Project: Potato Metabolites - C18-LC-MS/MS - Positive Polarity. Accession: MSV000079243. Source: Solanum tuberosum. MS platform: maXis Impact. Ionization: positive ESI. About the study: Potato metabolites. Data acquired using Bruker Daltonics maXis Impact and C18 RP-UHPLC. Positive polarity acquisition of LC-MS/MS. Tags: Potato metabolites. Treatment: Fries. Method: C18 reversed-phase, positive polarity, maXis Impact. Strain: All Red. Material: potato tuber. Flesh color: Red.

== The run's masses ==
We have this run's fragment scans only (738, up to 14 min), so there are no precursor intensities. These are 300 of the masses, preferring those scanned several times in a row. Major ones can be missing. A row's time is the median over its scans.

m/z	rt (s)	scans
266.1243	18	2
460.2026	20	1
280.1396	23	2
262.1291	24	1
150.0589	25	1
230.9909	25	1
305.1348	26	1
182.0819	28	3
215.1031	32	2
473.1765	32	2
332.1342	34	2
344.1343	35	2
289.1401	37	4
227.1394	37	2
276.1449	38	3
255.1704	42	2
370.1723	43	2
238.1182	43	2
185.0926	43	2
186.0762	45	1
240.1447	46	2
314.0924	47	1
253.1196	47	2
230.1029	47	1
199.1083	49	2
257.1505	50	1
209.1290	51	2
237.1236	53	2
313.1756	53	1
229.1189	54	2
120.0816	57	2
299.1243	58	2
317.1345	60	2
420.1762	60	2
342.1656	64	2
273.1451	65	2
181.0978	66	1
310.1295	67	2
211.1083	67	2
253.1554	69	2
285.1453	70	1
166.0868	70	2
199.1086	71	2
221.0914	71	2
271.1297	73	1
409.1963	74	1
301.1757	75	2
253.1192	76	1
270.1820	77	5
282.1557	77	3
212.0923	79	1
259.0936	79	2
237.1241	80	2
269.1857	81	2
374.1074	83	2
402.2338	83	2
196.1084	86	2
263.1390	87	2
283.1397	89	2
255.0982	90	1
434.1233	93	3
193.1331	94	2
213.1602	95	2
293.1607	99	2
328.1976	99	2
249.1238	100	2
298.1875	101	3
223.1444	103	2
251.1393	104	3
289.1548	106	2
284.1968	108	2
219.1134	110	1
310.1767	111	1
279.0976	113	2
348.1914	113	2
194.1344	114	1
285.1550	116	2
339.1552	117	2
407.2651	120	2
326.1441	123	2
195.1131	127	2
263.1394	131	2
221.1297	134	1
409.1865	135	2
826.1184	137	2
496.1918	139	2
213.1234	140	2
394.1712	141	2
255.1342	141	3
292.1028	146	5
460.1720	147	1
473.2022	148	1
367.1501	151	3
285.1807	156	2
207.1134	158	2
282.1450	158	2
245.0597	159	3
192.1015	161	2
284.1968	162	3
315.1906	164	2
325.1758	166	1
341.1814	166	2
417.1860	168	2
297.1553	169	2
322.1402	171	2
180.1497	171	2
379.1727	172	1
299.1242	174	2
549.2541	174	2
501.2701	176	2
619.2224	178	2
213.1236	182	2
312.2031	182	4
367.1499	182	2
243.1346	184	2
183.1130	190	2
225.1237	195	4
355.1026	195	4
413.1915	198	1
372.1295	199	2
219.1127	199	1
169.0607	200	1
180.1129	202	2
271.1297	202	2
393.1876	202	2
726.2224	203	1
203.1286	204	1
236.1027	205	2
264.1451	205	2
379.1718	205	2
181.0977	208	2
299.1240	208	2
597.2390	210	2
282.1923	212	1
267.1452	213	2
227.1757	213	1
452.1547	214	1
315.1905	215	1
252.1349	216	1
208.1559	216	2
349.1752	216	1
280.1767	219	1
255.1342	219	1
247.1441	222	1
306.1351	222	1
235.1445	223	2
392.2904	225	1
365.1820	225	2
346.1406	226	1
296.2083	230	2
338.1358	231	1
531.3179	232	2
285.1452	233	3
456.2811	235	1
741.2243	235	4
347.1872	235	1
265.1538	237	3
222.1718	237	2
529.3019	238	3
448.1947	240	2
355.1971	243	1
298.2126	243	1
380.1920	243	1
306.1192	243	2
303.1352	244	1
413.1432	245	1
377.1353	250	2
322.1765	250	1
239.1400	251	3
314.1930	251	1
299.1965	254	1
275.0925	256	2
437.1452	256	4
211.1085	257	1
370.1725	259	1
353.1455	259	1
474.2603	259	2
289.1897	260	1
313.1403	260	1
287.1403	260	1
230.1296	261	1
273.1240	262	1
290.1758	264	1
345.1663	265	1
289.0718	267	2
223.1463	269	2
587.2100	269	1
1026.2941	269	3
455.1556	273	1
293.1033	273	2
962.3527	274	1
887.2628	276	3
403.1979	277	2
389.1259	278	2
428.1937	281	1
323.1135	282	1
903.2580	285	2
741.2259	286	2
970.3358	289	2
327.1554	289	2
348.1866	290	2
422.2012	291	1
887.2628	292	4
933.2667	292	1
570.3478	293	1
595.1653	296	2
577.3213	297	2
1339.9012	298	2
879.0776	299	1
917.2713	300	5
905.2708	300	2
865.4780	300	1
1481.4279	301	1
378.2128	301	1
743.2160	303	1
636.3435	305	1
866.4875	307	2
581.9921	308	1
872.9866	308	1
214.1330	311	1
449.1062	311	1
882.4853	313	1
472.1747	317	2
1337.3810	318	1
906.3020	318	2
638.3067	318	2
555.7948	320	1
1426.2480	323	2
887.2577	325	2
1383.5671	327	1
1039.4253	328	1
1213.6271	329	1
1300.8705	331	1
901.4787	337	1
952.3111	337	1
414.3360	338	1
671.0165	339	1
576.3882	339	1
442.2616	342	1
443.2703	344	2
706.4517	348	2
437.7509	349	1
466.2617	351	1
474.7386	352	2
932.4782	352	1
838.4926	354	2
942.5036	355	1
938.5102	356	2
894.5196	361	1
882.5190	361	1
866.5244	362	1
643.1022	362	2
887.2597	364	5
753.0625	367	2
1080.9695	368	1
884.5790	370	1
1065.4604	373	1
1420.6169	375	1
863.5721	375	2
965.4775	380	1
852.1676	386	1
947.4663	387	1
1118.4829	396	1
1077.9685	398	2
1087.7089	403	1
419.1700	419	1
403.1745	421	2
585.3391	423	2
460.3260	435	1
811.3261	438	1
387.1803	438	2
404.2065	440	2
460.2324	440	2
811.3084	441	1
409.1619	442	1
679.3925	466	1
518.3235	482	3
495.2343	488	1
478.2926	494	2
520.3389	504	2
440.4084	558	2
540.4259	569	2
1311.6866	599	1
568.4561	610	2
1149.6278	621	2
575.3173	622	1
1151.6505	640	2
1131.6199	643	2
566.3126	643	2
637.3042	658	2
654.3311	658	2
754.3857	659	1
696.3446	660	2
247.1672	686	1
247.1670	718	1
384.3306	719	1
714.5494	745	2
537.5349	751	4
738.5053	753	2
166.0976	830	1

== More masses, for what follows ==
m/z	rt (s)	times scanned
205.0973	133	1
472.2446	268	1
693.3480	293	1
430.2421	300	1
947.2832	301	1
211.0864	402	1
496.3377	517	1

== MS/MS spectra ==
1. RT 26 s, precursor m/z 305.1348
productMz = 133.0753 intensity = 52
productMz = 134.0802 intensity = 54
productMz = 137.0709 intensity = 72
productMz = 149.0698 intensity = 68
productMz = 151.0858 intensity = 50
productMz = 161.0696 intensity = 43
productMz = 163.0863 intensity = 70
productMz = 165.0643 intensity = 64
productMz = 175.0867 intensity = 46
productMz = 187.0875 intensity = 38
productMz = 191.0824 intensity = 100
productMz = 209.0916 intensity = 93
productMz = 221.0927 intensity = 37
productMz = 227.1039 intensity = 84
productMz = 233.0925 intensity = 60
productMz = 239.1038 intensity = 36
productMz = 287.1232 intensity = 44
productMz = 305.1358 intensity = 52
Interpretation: Likely Deoxyfructosazine, OCC(O)C(O)Cc1cnc(C(O)C(O)C(O)CO)cn1 or a close isomer (C12H20N2O7, [M+H]+). Estimated probability 0.71. Class: Diazines.
Candidates for C12H20N2O7 [M+H]+, with the chance of each: Deoxyfructosazine, OCC(O)C(O)Cc1cnc(C(O)C(O)C(O)CO)cn1 (18%); OCC(O)C(O)Cc1cncc(C(O)C(O)C(O)CO)n1 (12%); none of these (70%)
Peaks: m/z 305.1358 precursor; m/z 287.1232 C12H19N2O6+ (loss of H2O); m/z 239.1038 C11H15N2O4+; m/z 233.0925 C12H13N2O3+; m/z 227.1039 C10H15N2O4+ (loss of C2H6O3); m/z 221.0927 C11H13N2O3+; m/z 209.0916 C10H13N2O3+; m/z 191.0824 C10H11N2O2+; m/z 187.0875 C11H11N2O+; m/z 175.0867 C10H11N2O+; m/z 163.0863 C9H11N2O+; m/z 161.0696 C9H9N2O+; m/z 151.0858 C8H11N2O+; m/z 149.0698 C8H9N2O+; m/z 137.0709 C7H9N2O+; m/z 134.0802 C5H12NO3+; m/z 133.0753 C8H9N2+

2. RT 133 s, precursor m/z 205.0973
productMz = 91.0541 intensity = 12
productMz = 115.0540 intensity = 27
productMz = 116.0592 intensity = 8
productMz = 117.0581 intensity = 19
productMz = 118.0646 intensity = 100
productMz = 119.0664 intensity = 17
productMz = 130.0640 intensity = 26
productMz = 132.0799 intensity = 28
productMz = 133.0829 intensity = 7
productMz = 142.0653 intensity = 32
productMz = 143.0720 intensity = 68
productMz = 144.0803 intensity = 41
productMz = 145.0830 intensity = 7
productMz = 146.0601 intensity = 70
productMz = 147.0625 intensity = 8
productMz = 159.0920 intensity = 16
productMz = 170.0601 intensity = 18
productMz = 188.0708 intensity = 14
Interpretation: Level 2: Tryptophan | C11H12N2O2 | [M+H]+ | NC(Cc1c[nH]c2ccccc12)C(=O)O. Belongs to Organoheterocyclic compounds > Indoles and derivatives.
Peaks: m/z 188.0708 C11H10NO2+ (loss of NH3); m/z 170.0601 C11H8NO+ (loss of H2O + NH3); m/z 159.0920 C10H11N2+ tryptophan immonium; m/z 146.0601 C9H8NO+ (loss of C2H5NO); m/z 144.0803 C10H10N+ (loss of CH3NO2); m/z 143.0720 C10H9N+•; m/z 142.0653 C10H8N+ (loss of CH5NO2); m/z 132.0799 C9H10N+ from *Cc1c[nH]c2ccccc12; m/z 130.0640 C9H8N+ indolylmethyl (quinolinium); m/z 118.0646 C8H8N+ from *c1c[nH]c2ccccc12; m/z 117.0581 C8H7N+•; m/z 115.0540 C9H7+ (loss of C2H6N2O2); m/z 91.0541 C7H7+

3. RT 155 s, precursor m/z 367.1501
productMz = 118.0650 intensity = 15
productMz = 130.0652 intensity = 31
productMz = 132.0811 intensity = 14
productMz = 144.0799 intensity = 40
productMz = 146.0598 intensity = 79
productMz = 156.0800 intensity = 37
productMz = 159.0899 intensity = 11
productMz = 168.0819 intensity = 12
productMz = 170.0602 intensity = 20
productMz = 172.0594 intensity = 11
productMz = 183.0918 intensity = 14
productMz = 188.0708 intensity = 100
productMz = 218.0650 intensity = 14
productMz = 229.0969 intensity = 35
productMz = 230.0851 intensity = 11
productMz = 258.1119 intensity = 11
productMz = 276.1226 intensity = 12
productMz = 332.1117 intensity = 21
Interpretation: [M+H]+ of C17H22N2O7. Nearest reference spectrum 1-beta-D-Glucopyranosyl-L-tryptophan, O1C(CO)C(O)C(O)C(O)C1n1cc(CC(N)C(=O)O)c2ccccc21; the fit is partial, so an isomer is as likely. Class: Nucleoside and nucleotide analogues.
Peaks: m/z 332.1117 C17H18NO6+ (loss of H2O + NH3); m/z 276.1226 C15H18NO4+ (loss of C2H5NO3); m/z 258.1119 C15H16NO3+; m/z 230.0851 C16H10N2+•; m/z 229.0969 C13H13N2O2+; m/z 218.0650 C8H12NO6+; m/z 188.0708 C11H10NO2+; m/z 183.0918 C12H11N2+; m/z 172.0594 C7H10NO4+; m/z 170.0602 C11H8NO+; m/z 168.0819 C12H10N+; m/z 156.0800 C11H10N+; m/z 146.0598 C9H8NO+; m/z 144.0799 C10H10N+; m/z 132.0811 C9H10N+; m/z 130.0652 C9H8N+; m/z 118.0650 C8H8N+

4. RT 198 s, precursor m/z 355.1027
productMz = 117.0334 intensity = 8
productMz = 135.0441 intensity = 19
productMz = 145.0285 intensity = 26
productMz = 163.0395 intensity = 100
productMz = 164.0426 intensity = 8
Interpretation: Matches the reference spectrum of Chlorogenic Acid. Formula C16H18O9, ion [M+H]+, structure O=C(C=Cc1ccc(O)c(O)c1)OC1CC(O)(C(=O)O)CC(O)C1O. The isomer Cryptochlorogenic acid (O=C(C=Cc1ccc(O)c(O)c1)OC1C(O)CC(O)(C(=O)O)CC1O) fits about as well. Class: Organooxygen compounds.
Peaks: m/z 163.0395 C9H7O3+; m/z 145.0285 C9H5O2+; m/z 135.0441 C8H7O2+; m/z 117.0334 C8H5O+

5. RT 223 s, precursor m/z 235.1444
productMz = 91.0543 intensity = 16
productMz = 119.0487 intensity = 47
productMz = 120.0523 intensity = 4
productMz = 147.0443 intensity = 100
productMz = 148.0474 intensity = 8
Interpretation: Tentative: Coumaroyl putrescin (C13H18N2O2, [M+H]+), c1cc(O)ccc1C=CC(=O)NCCCCN, or a close isomer. Belongs to Phenylpropanoids and polyketides > Cinnamic acids and derivatives.
Peaks: m/z 147.0443 C9H7O2+ (loss of C4H12N2); m/z 119.0487 C8H7O+; m/z 91.0543 C7H7+

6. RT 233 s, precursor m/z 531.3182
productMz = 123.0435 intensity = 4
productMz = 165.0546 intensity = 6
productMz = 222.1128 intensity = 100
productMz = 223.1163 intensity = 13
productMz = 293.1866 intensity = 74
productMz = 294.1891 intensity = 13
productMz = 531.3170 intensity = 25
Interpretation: Likely Kukoamine A, O=C(CCc1ccc(O)c(O)c1)NCCCNCCCCNCCCNC(=O)CCc1ccc(O)c(O)c1 (C28H42N4O6, [M+H]+). Estimated probability 0.80. Class: Phenols.
Candidates for C28H42N4O6 [M+H]+, with the chance of each: Kukoamine A, O=C(CCc1ccc(O)c(O)c1)NCCCNCCCCNCCCNC(=O)CCc1ccc(O)c(O)c1 (80%); Kukoamine B, NCCCN(CCCCNCCCNC(=O)CCc1ccc(O)c(O)c1)C(=O)CCc1ccc(O)c(O)c1 (14%); none of these (6%)
Peaks: m/z 531.3170 precursor; m/z 293.1866 C16H25N2O3+ from *CCCCNCCCNC(=O)CCc1ccc(O)c(O)c1; m/z 222.1128 C12H16NO3+ from *CCCNC(=O)CCc1ccc(O)c(O)c1; m/z 165.0546 C9H9O3+ from *C(=O)CCc1ccc(O)c(O)c1; m/z 123.0435 C7H7O2+ from *Cc1ccc(O)c(O)c1

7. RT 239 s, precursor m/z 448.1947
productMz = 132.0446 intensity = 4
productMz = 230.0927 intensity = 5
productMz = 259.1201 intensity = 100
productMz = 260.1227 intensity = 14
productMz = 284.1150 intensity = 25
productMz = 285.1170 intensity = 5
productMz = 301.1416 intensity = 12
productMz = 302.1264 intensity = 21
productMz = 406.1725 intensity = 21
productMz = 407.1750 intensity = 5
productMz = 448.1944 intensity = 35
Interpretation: [M+H]+ of C19H25N7O6; best candidate, uncertain: NC1=NC2NCC(CNc3ccc(C(=O)NC(CCC(=O)O)C(=O)O)cc3)NC2C(=O)N1. Estimated probability 0.59. Class: Carboxylic acids and derivatives.
Candidates for C19H25N7O6 [M+H]+, with the chance of each: NC1=NC2NCC(CNc3ccc(C(=O)NC(CCC(=O)O)C(=O)O)cc3)NC2C(=O)N1 (59%); none of these (41%)
Peaks: m/z 448.1944 precursor; m/z 406.1725 C18H24N5O6+ (loss of CH2N2); m/z 284.1150 C14H14N5O2+; m/z 230.0927 C12H12N3O2+; m/z 132.0446 C8H6NO+

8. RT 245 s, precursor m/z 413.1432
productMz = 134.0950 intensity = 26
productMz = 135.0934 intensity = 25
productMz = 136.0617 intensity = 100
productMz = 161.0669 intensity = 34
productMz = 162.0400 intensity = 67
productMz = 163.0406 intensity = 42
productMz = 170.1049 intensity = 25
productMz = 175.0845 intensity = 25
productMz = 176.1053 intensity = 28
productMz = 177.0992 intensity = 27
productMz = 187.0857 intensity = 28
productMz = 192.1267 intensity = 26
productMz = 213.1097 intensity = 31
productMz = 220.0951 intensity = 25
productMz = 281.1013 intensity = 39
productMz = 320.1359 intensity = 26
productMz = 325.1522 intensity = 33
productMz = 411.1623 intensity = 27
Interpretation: [M+H]+ of C15H20N6O8; best candidate, uncertain: N6-Threonylcarbamoyladenosine, CC(O)C(NC(=O)Nc1ncnc2c1ncn2C1OC(CO)C(O)C1O)C(=O)O. This scan alone may not settle the call. Estimated probability 0.64.
Candidates for C15H20N6O8 [M+H]+, with the chance of each: N6-Threonylcarbamoyladenosine, CC(O)C(NC(=O)Nc1ncnc2c1ncn2C1OC(CO)C(O)C1O)C(=O)O (64%); CC(O)C(NC(=O)N(c1ncnc2nc[nH]c12)C1OC(CO)C(O)C1O)C(=O)O (4%); none of these (32%)
Peaks: m/z 325.1522 C14H21N4O5+ (loss of CN2O3); m/z 320.1359 C14H18N5O4+ (loss of CH3NO4); m/z 213.1097 C7H13N6O2+; m/z 192.1267 C11H16N2O+•; m/z 187.0857 C11H11N2O+; m/z 161.0669 C4H9N4O3+; m/z 136.0617 C5H6N5+

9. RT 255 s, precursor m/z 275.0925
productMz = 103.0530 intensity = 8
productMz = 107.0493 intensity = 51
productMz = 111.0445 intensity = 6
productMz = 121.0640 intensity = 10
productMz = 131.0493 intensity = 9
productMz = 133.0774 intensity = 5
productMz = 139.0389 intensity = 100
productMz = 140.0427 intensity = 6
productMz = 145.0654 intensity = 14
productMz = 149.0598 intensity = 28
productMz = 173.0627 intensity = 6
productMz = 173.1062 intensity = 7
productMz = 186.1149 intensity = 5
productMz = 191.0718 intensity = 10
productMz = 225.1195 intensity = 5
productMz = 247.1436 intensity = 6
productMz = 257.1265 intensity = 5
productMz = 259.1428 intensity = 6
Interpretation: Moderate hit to Afzelechin, Oc1ccc(C2Oc3cc(O)cc(O)c3CC2O)cc1; C15H14O5 as [M+H]+. The formula is firmer than the structure. Class: Phenylpropanoids and polyketides / Flavonoids.
Peaks: m/z 149.0598 C9H9O2+; m/z 145.0654 C10H9O+; m/z 139.0389 C7H7O3+; m/z 131.0493 C9H7O+; m/z 121.0640 C8H9O+; m/z 111.0445 C6H7O2+; m/z 107.0493 C7H7O+; m/z 103.0530 C8H7+

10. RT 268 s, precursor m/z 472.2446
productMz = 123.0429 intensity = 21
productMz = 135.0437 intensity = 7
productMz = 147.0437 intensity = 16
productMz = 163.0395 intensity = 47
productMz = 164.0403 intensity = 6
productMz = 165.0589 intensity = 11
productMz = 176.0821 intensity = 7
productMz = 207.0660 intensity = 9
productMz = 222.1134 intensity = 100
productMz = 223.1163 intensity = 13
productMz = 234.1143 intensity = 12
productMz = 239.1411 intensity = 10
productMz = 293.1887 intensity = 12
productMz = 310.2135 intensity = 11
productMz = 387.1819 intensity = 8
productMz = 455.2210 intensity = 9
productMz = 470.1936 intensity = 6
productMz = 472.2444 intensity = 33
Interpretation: [M+H]+ of C25H33N3O6; best candidate, uncertain: O=C(C=Cc1ccc(O)c(O)c1)NCCCCNCCCNC(=O)CCc1ccc(O)c(O)c1. Estimated probability 0.57. Class: Phenols.
Candidates for C25H33N3O6 [M+H]+, with the chance of each: O=C(C=Cc1ccc(O)c(O)c1)NCCCCNCCCNC(=O)CCc1ccc(O)c(O)c1 (57%); none of these (43%)
Peaks: m/z 472.2444 precursor; m/z 387.1819 C22H27O6+ (loss of C3H7N3); m/z 310.2135 C16H28N3O3+; m/z 293.1887 C21H25O+; m/z 234.1143 C16H14N2+•; m/z 222.1134 C12H16NO3+; m/z 207.0660 C11H11O4+; m/z 176.0821 C9H10N3O+; m/z 163.0395 C9H7O3+; m/z 147.0437 C9H7O2+; m/z 135.0437 C8H7O2+

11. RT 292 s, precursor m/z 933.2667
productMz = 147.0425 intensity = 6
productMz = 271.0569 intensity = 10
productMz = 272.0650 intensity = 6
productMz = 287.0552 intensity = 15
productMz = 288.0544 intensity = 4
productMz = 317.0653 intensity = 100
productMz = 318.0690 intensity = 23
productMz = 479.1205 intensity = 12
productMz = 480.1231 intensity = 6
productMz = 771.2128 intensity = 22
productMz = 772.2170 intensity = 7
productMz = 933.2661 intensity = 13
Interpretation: Formula C43H49O23, ion [M]+. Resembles Petunidin-3-coumaroyl rutinoside-5-glucoside (COc1cc(-c2[o+]c3cc(O)cc(OC4OC(CO)C(O)C(O)C4O)c3cc2OC2OC(COC3OC(C)C(OC(=O)C=Cc4ccc(O)cc4)C(O)C3O)C(O)C(O)C2O)cc(O)c1O) but not peak for peak; possibly an isomer. Compound class: Phenylpropanoids and polyketides > Flavonoids.
Peaks: m/z 933.2661 precursor; m/z 771.2128 C37H39O18+; m/z 317.0653 C16H13O7+

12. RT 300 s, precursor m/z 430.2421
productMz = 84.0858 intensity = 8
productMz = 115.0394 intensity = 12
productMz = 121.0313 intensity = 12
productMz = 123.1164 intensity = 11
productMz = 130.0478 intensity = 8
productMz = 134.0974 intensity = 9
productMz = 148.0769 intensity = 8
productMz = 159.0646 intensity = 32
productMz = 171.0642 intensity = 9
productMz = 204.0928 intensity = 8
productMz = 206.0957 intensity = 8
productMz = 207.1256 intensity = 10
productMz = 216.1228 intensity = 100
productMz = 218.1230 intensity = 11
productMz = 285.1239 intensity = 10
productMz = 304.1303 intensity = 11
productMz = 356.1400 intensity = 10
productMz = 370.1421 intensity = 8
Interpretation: [M+H]+ of C21H35NO8; best candidate, uncertain: COC(=O)CCC(=O)OCCN1C(C)(C)CC(OC(=O)CCC(=O)OC)CC1(C)C. This scan alone may not settle the call. Estimated probability 0.65.
Candidates for C21H35NO8 [M+H]+, with the chance of each: COC(=O)CCC(=O)OCCN1C(C)(C)CC(OC(=O)CCC(=O)OC)CC1(C)C (65%); none of these (35%)
Peaks: m/z 216.1228 C10H18NO4+; m/z 207.1256 C12H17NO2+•; m/z 206.0957 C15H12N+; m/z 171.0642 C8H11O4+; m/z 159.0646 C7H11O4+; m/z 134.0974 C9H12N+; m/z 123.1164 C9H15+; m/z 115.0394 C5H7O3+

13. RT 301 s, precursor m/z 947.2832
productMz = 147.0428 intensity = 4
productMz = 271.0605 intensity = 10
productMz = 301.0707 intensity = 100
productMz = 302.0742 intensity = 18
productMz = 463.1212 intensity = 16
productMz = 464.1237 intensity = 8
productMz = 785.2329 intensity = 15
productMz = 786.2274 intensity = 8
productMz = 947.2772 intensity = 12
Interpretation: Tentatively COc1cc(C=CC(=O)OC2C(C)OC(OCC3OC(Oc4cc5c(OC6OC(CO)C(O)C(O)C6O)cc(O)cc5[o+]c4-c4ccc(O)c(OC)c4)C(O)C(O)C3O)C(O)C2O)ccc1O or a related isomer (C44H51O23, [M]+). Estimated probability 0.53. Class: Flavonoids.
Candidates for C44H51O23 [M]+, with the chance of each: COc1cc(C=CC(=O)OC2C(C)OC(OCC3OC(Oc4cc5c(OC6OC(CO)C(O)C(O)C6O)cc(O)cc5[o+]c4-c4ccc(O)c(OC)c4)C(O)C(O)C3O)C(O)C2O)ccc1O (16%); none of these (84%)
Peaks: m/z 947.2772 precursor; m/z 463.1212 C22H23O11+; m/z 301.0707 C16H13O6+; m/z 271.0605 C15H11O5+; m/z 147.0428 C9H7O2+

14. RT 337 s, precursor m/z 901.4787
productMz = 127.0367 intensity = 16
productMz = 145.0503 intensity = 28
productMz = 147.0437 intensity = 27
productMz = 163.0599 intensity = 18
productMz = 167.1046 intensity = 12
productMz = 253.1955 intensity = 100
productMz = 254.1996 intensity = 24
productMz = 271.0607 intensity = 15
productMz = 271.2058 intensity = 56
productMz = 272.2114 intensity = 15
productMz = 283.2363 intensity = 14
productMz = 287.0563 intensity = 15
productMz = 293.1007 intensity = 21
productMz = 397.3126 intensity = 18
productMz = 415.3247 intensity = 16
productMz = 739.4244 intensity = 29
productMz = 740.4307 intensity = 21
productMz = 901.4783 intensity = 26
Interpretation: Tentatively CC(CCC1(O)OC2CC3C4CC=C5CC(OC6OC(CO)C(OC7OC(CO)C(O)C(O)C7O)C(O)C6O)CCC5(C)C4CCC3(C)C2C1C)COC1OC(CO)C(O)C(O)C1O or a related isomer (C45H74O19, [M+H-H2O]+). Estimated probability 0.52. Class: Steroids and steroid derivatives.
Candidates for C45H74O19 [M+H-H2O]+, with the chance of each: CC(CCC1(O)OC2CC3C4CC=C5CC(OC6OC(CO)C(O)C(O)C6OC6OC(CO)C(O)C(O)C6O)CCC5(C)C4CCC3(C)C2C1C)COC1OC(CO)C(O)C(O)C1O (4%); Melongoside O, CC(CCC1(O)OC2CC3C4CC=C5CC(OC6OC(CO)C(O)C(OC7OC(CO)C(O)C(O)C7O)C6O)CCC5(C)C4CCC3(C)C2C1C)COC1OC(CO)C(O)C(O)C1O (4%); CC(CCC1(O)OC2CC3C4CC=C5CC(OC6OC(CO)C(OC7OC(CO)C(O)C(O)C7O)C(O)C6O)CCC5(C)C4CCC3(C)C2C1C)COC1OC(CO)C(O)C(O)C1O (4%); none of these (88%)
Peaks: m/z 901.4783 precursor; m/z 740.4307 C39H64O13+•; m/z 739.4244 C39H63O13+; m/z 397.3126 C27H41O2+; m/z 293.1007 C15H17O6+; m/z 287.0563 C15H11O6+; m/z 271.2058 C19H27O+; m/z 271.0607 C15H11O5+; m/z 253.1955 C19H25+; m/z 163.0599 C6H11O5+; m/z 147.0437 C9H7O2+; m/z 145.0503 C6H9O4+

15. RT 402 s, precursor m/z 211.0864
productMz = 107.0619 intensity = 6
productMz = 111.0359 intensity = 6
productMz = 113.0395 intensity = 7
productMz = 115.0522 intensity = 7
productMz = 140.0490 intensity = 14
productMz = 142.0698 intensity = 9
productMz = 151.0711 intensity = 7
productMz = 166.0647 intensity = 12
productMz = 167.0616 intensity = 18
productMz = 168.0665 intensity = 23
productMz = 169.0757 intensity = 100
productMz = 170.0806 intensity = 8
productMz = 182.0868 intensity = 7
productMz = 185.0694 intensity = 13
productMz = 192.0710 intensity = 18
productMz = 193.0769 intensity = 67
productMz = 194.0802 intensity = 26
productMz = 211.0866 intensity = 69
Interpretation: Likely 1-acetyl beta carboline, CC(=O)c1nccc2c1[nH]c1ccccc12 (C13H10N2O, [M+H]+). Estimated probability 0.88. Class: Harmala alkaloids. This scan alone may not settle the call.
Candidates for C13H10N2O [M+H]+, with the chance of each: 1-acetyl beta carboline, CC(=O)c1nccc2c1[nH]c1ccccc12 (88%); none of these (12%)
Peaks: m/z 211.0866 precursor; m/z 193.0769 C13H9N2+ (loss of H2O); m/z 185.0694 C11H9N2O+ (loss of C2H2); m/z 169.0757 C11H9N2+ (loss of C2H2O); m/z 166.0647 C12H8N+ (loss of CH3NO); m/z 140.0490 C10H6N+ (loss of C3H5NO); m/z 113.0395 C9H5+ (loss of C4H6N2O)

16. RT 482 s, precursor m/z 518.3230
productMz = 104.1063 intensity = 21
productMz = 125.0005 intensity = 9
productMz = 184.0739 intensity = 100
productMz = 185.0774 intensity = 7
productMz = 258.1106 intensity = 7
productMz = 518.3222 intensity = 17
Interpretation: LPC 18:3, C26H48NO7P, [M+H]+; lysophosphatidylcholine by its class-specific fragments. Double-bond position and branching are not determined.
Peaks: m/z 518.3222 precursor; m/z 184.0739 C5H15NO4P+; m/z 125.0005 C2H6O4P+; m/z 104.1063 C5H14NO+

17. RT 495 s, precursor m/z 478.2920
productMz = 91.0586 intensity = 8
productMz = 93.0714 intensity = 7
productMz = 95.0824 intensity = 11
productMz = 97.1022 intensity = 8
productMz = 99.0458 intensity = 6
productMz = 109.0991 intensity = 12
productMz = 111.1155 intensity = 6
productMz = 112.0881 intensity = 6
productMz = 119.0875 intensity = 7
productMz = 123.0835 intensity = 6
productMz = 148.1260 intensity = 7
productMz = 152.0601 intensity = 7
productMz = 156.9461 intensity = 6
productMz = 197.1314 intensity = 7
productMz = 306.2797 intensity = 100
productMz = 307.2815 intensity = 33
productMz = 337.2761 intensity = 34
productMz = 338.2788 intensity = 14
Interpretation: Lipid: LPE 18:2 (C23H44NO7P, [M+H]+).
Peaks: m/z 337.2761 C21H37O3+; m/z 306.2797 C20H36NO+; m/z 111.1155 C8H15+; m/z 97.1022 C7H13+

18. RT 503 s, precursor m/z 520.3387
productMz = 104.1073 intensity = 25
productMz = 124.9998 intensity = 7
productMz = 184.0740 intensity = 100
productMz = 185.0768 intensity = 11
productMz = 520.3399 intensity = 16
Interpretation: LPC 18:2, C26H50NO7P, [M+H]+; lysophosphatidylcholine by its class-specific fragments. The chain is known only by its carbons and double bonds.
Peaks: m/z 520.3399 precursor; m/z 184.0740 C5H15NO4P+; m/z 124.9998 C2H6O4P+; m/z 104.1073 C5H14NO+

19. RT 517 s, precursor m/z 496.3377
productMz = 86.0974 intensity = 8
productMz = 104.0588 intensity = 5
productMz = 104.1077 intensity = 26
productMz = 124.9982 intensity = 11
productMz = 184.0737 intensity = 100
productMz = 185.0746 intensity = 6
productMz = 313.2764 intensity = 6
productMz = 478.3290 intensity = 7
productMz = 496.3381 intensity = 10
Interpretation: Level 3: LPC 16:0 | C24H50NO7P | [M+H]+. Branching and the place of the chain on the backbone are not determined.
Peaks: m/z 496.3381 precursor; m/z 478.3290 C24H49NO6P+ (loss of H2O); m/z 184.0737 C5H15NO4P+; m/z 104.1077 C5H14NO+; m/z 86.0974 C5H12N+

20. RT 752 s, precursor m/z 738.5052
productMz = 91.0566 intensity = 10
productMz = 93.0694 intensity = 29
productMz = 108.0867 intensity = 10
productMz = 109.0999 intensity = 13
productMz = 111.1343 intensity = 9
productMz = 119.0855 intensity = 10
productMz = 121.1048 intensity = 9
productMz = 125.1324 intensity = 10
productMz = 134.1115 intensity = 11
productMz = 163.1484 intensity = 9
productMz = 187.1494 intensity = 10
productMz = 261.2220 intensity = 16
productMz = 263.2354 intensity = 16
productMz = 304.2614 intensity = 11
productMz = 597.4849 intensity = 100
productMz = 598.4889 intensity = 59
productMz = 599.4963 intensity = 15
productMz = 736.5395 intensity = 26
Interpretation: phosphatidylethanolamine; PE 36:5; C41H72NO8P; [M+H]+. Only the total of carbons and double bonds is known.
Peaks: m/z 304.2614 C20H34NO+; m/z 263.2354 C18H31O+; m/z 261.2220 C18H29O+; m/z 187.1494 C14H19+; m/z 163.1484 C12H19+; m/z 125.1324 C9H17+; m/z 119.0855 C9H11+; m/z 109.0999 C8H13+; m/z 93.0694 C7H9+

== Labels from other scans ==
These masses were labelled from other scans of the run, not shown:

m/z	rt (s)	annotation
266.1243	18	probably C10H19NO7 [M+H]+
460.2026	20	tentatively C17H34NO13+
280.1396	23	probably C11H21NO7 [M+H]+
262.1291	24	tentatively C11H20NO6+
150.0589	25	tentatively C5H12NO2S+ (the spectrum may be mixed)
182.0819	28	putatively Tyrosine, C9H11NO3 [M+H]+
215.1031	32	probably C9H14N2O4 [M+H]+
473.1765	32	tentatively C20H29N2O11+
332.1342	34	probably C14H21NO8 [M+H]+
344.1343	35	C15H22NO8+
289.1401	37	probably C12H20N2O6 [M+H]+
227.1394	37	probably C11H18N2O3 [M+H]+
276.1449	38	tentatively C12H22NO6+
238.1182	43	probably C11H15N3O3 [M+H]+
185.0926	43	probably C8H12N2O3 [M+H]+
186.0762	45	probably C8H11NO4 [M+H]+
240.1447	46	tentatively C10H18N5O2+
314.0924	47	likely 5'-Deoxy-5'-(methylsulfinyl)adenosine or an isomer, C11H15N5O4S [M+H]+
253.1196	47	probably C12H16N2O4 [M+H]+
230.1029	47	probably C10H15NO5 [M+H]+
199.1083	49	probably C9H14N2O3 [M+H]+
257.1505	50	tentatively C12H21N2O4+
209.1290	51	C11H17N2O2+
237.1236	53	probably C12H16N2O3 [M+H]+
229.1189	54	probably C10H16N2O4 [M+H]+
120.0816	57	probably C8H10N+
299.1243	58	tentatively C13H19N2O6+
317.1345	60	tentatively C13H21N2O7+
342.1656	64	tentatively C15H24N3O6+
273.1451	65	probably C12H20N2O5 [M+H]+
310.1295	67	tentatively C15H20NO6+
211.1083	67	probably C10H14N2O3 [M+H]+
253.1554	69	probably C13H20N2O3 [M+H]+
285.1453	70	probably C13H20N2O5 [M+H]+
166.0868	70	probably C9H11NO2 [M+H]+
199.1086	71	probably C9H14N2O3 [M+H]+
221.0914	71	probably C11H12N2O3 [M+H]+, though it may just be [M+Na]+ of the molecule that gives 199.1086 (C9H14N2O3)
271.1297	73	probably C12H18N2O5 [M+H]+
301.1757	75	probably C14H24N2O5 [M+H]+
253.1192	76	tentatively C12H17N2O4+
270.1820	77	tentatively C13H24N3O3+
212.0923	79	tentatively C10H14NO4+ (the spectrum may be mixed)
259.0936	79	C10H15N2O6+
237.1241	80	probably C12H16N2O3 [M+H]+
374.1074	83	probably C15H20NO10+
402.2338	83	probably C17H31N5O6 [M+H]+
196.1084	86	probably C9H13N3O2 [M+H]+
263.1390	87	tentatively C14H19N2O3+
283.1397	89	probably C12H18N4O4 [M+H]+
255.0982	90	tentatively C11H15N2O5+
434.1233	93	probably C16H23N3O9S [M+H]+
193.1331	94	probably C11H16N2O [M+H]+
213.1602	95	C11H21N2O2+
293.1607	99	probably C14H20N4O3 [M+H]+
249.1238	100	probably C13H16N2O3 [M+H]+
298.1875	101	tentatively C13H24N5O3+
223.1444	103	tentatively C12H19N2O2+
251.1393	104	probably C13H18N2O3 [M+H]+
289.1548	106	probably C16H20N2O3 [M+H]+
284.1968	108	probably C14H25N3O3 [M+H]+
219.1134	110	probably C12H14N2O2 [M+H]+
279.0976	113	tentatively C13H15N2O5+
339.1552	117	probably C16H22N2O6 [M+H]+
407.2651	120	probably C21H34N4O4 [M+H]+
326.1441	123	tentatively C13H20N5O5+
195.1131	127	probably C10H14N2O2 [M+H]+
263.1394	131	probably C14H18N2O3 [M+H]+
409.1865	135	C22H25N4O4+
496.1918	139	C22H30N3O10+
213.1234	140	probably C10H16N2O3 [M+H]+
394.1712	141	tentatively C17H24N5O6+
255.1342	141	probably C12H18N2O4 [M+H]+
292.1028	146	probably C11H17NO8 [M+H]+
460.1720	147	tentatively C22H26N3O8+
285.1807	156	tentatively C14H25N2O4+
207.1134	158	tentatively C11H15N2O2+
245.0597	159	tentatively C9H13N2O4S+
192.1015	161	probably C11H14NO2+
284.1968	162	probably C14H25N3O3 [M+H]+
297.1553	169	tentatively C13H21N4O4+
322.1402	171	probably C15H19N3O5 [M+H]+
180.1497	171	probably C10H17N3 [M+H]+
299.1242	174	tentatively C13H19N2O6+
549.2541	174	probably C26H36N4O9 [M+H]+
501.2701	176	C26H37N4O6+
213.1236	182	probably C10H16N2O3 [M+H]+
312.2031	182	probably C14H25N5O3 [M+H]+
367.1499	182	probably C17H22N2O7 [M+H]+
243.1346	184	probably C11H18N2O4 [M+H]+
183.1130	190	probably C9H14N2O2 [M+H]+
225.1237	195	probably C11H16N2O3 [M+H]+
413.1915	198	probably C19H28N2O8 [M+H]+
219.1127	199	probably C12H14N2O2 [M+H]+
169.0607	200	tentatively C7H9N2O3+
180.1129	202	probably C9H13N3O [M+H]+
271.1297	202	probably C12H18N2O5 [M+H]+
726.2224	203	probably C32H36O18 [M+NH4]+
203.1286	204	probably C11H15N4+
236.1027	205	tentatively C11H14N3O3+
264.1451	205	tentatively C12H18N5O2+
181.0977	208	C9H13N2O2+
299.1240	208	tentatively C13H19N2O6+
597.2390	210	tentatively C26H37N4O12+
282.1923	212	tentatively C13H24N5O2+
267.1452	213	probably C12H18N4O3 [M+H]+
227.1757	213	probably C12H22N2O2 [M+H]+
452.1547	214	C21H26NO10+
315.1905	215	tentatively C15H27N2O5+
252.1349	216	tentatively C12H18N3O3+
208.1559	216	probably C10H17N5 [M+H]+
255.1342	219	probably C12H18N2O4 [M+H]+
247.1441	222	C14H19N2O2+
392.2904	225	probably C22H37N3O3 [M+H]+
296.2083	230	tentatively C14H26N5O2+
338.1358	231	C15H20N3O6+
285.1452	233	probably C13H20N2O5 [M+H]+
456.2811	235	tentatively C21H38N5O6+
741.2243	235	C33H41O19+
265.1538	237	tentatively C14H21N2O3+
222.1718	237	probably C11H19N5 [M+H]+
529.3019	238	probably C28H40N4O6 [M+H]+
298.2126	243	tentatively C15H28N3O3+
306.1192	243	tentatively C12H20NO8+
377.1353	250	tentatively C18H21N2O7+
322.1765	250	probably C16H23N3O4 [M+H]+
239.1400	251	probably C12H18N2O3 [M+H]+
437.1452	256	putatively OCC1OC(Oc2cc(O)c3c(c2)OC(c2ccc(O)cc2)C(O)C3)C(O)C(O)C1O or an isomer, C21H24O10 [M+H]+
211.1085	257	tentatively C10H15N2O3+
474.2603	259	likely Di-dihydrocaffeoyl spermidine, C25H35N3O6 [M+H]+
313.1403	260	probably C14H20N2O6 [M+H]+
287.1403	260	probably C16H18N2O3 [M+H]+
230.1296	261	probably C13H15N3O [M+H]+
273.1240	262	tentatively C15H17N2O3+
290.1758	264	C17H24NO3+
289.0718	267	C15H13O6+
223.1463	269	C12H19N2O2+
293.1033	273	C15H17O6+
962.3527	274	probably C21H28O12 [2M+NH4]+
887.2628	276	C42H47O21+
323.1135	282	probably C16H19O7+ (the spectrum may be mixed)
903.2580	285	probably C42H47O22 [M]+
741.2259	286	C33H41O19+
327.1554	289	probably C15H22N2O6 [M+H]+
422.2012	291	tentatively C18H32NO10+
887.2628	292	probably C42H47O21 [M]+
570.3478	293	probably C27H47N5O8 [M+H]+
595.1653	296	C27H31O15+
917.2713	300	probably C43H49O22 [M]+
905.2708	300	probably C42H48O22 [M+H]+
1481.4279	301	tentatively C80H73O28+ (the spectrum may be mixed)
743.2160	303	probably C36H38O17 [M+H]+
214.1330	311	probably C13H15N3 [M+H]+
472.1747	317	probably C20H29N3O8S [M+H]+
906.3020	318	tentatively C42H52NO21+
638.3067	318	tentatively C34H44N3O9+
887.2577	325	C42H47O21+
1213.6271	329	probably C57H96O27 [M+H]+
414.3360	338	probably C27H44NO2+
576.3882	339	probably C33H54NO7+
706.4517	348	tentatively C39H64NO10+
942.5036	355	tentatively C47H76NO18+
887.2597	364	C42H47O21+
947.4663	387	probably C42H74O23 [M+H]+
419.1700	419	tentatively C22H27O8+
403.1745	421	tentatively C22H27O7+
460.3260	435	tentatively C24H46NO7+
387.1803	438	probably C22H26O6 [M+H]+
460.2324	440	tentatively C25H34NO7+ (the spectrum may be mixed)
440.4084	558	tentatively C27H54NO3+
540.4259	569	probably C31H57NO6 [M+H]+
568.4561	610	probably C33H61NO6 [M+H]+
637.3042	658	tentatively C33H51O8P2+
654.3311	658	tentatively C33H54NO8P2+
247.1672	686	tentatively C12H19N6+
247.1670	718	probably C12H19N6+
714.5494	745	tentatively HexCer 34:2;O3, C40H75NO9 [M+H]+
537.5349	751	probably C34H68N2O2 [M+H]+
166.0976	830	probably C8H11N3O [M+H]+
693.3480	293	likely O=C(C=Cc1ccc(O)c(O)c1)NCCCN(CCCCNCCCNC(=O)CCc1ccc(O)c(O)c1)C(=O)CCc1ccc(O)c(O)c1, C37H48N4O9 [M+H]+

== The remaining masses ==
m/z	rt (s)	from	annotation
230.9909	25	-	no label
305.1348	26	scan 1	likely Deoxyfructosazine or an isomer, C12H20N2O7 [M+H]+
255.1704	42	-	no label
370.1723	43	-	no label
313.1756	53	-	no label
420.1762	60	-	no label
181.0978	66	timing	probably [M+H-H2O]+ of the molecule that gives 199.1086 (C9H14N2O3)
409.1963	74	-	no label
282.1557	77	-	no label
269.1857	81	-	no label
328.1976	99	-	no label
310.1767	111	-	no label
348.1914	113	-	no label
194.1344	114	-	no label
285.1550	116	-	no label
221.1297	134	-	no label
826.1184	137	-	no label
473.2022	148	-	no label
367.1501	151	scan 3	tentatively 1-beta-D-Glucopyranosyl-L-tryptophan or an isomer, C17H22N2O7 [M+H]+
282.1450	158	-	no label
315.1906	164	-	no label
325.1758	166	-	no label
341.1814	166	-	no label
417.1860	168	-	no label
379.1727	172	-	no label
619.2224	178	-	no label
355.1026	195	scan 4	putatively Chlorogenic Acid or an isomer, C16H18O9 [M+H]+
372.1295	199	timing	probably [M+NH4]+ of the molecule that gives 355.1026 (putatively Chlorogenic Acid or an isomer)
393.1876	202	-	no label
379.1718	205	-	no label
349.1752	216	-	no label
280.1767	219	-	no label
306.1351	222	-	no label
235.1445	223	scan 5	tentatively Coumaroyl putrescin or an isomer, C13H18N2O2 [M+H]+
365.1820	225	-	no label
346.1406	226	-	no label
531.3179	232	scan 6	likely Kukoamine A, C28H42N4O6 [M+H]+
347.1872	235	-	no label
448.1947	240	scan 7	tentatively NC1=NC2NCC(CNc3ccc(C(=O)NC(CCC(=O)O)C(=O)O)cc3)NC2C(=O)N1, C19H25N7O6 [M+H]+
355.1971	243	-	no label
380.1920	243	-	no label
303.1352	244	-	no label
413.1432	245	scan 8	tentatively N6-Threonylcarbamoyladenosine, C15H20N6O8 [M+H]+
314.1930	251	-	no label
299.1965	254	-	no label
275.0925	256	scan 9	tentatively Afzelechin or an isomer, C15H14O5 [M+H]+
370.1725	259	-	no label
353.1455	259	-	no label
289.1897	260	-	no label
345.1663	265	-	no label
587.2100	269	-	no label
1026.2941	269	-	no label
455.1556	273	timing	probably [M+H-H2O]+ of the molecule that gives 962.3527 (C21H28O12)
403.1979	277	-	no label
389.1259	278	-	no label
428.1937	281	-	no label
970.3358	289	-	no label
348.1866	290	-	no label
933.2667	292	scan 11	tentatively Petunidin-3-coumaroyl rutinoside-5-glucoside or an isomer, C43H49O23 [M]+
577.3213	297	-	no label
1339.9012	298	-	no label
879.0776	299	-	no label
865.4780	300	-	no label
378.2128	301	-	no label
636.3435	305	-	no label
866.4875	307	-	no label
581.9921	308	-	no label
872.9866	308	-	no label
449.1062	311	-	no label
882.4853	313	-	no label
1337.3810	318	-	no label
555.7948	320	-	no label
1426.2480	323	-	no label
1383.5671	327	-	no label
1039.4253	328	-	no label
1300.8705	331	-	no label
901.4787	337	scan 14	tentatively CC(CCC1(O)OC2CC3C4CC=C5CC(OC6OC(CO)C(OC7OC(CO)C(O)C(O)C7O)C(O)C6O)CCC5(C)C4CCC3(C)C2C1C)COC1OC(CO)C(O)C(O)C1O or an isomer, C45H74O19 [M+H-H2O]+
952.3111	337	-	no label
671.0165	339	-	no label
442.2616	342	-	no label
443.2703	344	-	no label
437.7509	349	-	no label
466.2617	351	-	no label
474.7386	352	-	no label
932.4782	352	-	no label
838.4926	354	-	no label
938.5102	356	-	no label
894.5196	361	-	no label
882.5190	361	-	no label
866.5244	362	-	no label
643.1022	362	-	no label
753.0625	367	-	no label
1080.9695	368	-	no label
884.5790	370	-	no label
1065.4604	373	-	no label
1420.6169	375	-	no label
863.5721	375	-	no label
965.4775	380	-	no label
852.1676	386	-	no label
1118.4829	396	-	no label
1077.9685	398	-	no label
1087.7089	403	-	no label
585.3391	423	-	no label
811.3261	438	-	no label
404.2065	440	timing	probably [M+NH4]+ of the molecule that gives 387.1803 (C22H26O6)
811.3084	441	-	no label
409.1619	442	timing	probably [M+Na]+ of the molecule that gives 387.1803 (C22H26O6)
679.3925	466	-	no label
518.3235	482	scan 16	LPC 18:3, C26H48NO7P [M+H]+
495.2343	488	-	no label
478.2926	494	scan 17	LPE 18:2, C23H44NO7P [M+H]+
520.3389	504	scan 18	LPC 18:2, C26H50NO7P [M+H]+
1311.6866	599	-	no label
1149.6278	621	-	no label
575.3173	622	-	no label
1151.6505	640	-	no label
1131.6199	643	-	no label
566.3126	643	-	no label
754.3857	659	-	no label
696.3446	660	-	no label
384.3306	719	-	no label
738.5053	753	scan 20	PE 36:5, C41H72NO8P [M+H]+
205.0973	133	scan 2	putatively Tryptophan, C11H12N2O2 [M+H]+
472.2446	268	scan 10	tentatively O=C(C=Cc1ccc(O)c(O)c1)NCCCCNCCCNC(=O)CCc1ccc(O)c(O)c1, C25H33N3O6 [M+H]+
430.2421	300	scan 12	tentatively COC(=O)CCC(=O)OCCN1C(C)(C)CC(OC(=O)CCC(=O)OC)CC1(C)C, C21H35NO8 [M+H]+, usually a lab contaminant
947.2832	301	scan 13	tentatively COc1cc(C=CC(=O)OC2C(C)OC(OCC3OC(Oc4cc5c(OC6OC(CO)C(O)C(O)C6O)cc(O)cc5[o+]c4-c4ccc(O)c(OC)c4)C(O)C(O)C3O)C(O)C2O)ccc1O or an isomer, C44H51O23 [M]+
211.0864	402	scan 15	likely 1-acetyl beta carboline, C13H10N2O [M+H]+
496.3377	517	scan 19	LPC 16:0, C24H50NO7P [M+H]+

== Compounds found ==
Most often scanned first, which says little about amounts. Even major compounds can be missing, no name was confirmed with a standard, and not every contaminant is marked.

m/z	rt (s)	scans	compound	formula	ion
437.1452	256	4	putatively OCC1OC(Oc2cc(O)c3c(c2)OC(c2ccc(O)cc2)C(O)C3)C(O)C(O)C1O or an isomer	C21H24O10	[M+H]+
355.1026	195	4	putatively Chlorogenic Acid or an isomer	C16H18O9	[M+H]+
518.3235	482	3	LPC 18:3	C26H48NO7P	[M+H]+
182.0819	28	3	putatively Tyrosine	C9H11NO3	[M+H]+
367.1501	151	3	tentatively 1-beta-D-Glucopyranosyl-L-tryptophan or an isomer	C17H22N2O7	[M+H]+
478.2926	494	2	LPE 18:2	C23H44NO7P	[M+H]+
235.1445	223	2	tentatively Coumaroyl putrescin or an isomer	C13H18N2O2	[M+H]+
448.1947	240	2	tentatively NC1=NC2NCC(CNc3ccc(C(=O)NC(CCC(=O)O)C(=O)O)cc3)NC2C(=O)N1	C19H25N7O6	[M+H]+
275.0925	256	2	tentatively Afzelechin or an isomer	C15H14O5	[M+H]+
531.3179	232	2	likely Kukoamine A	C28H42N4O6	[M+H]+
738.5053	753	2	PE 36:5	C41H72NO8P	[M+H]+
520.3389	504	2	LPC 18:2	C26H50NO7P	[M+H]+
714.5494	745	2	tentatively HexCer 34:2;O3	C40H75NO9	[M+H]+
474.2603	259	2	likely Di-dihydrocaffeoyl spermidine	C25H35N3O6	[M+H]+
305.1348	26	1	likely Deoxyfructosazine or an isomer	C12H20N2O7	[M+H]+
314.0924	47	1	likely 5'-Deoxy-5'-(methylsulfinyl)adenosine or an isomer	C11H15N5O4S	[M+H]+
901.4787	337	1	tentatively CC(CCC1(O)OC2CC3C4CC=C5CC(OC6OC(CO)C(OC7OC(CO)C(O)C(O)C7O)C(O)C6O)CCC5(C)C4CCC3(C)C2C1C)COC1OC(CO)C(O)C(O)C1O or an isomer	C45H74O19	[M+H-H2O]+
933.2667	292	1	tentatively Petunidin-3-coumaroyl rutinoside-5-glucoside or an isomer	C43H49O23	[M]+
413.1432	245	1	tentatively N6-Threonylcarbamoyladenosine	C15H20N6O8	[M+H]+
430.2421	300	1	tentatively COC(=O)CCC(=O)OCCN1C(C)(C)CC(OC(=O)CCC(=O)OC)CC1(C)C, usually a lab contaminant	C21H35NO8	[M+H]+
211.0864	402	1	likely 1-acetyl beta carboline	C13H10N2O	[M+H]+
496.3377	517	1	LPC 16:0	C24H50NO7P	[M+H]+
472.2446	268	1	tentatively O=C(C=Cc1ccc(O)c(O)c1)NCCCCNCCCNC(=O)CCc1ccc(O)c(O)c1	C25H33N3O6	[M+H]+
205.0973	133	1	putatively Tryptophan	C11H12N2O2	[M+H]+
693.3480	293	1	likely O=C(C=Cc1ccc(O)c(O)c1)NCCCN(CCCCNCCCNC(=O)CCc1ccc(O)c(O)c1)C(=O)CCc1ccc(O)c(O)c1	C37H48N4O9	[M+H]+
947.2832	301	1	tentatively COc1cc(C=CC(=O)OC2C(C)OC(OCC3OC(Oc4cc5c(OC6OC(CO)C(O)C(O)C6O)cc(O)cc5[o+]c4-c4ccc(O)c(OC)c4)C(O)C(O)C3O)C(O)C2O)ccc1O or an isomer	C44H51O23	[M]+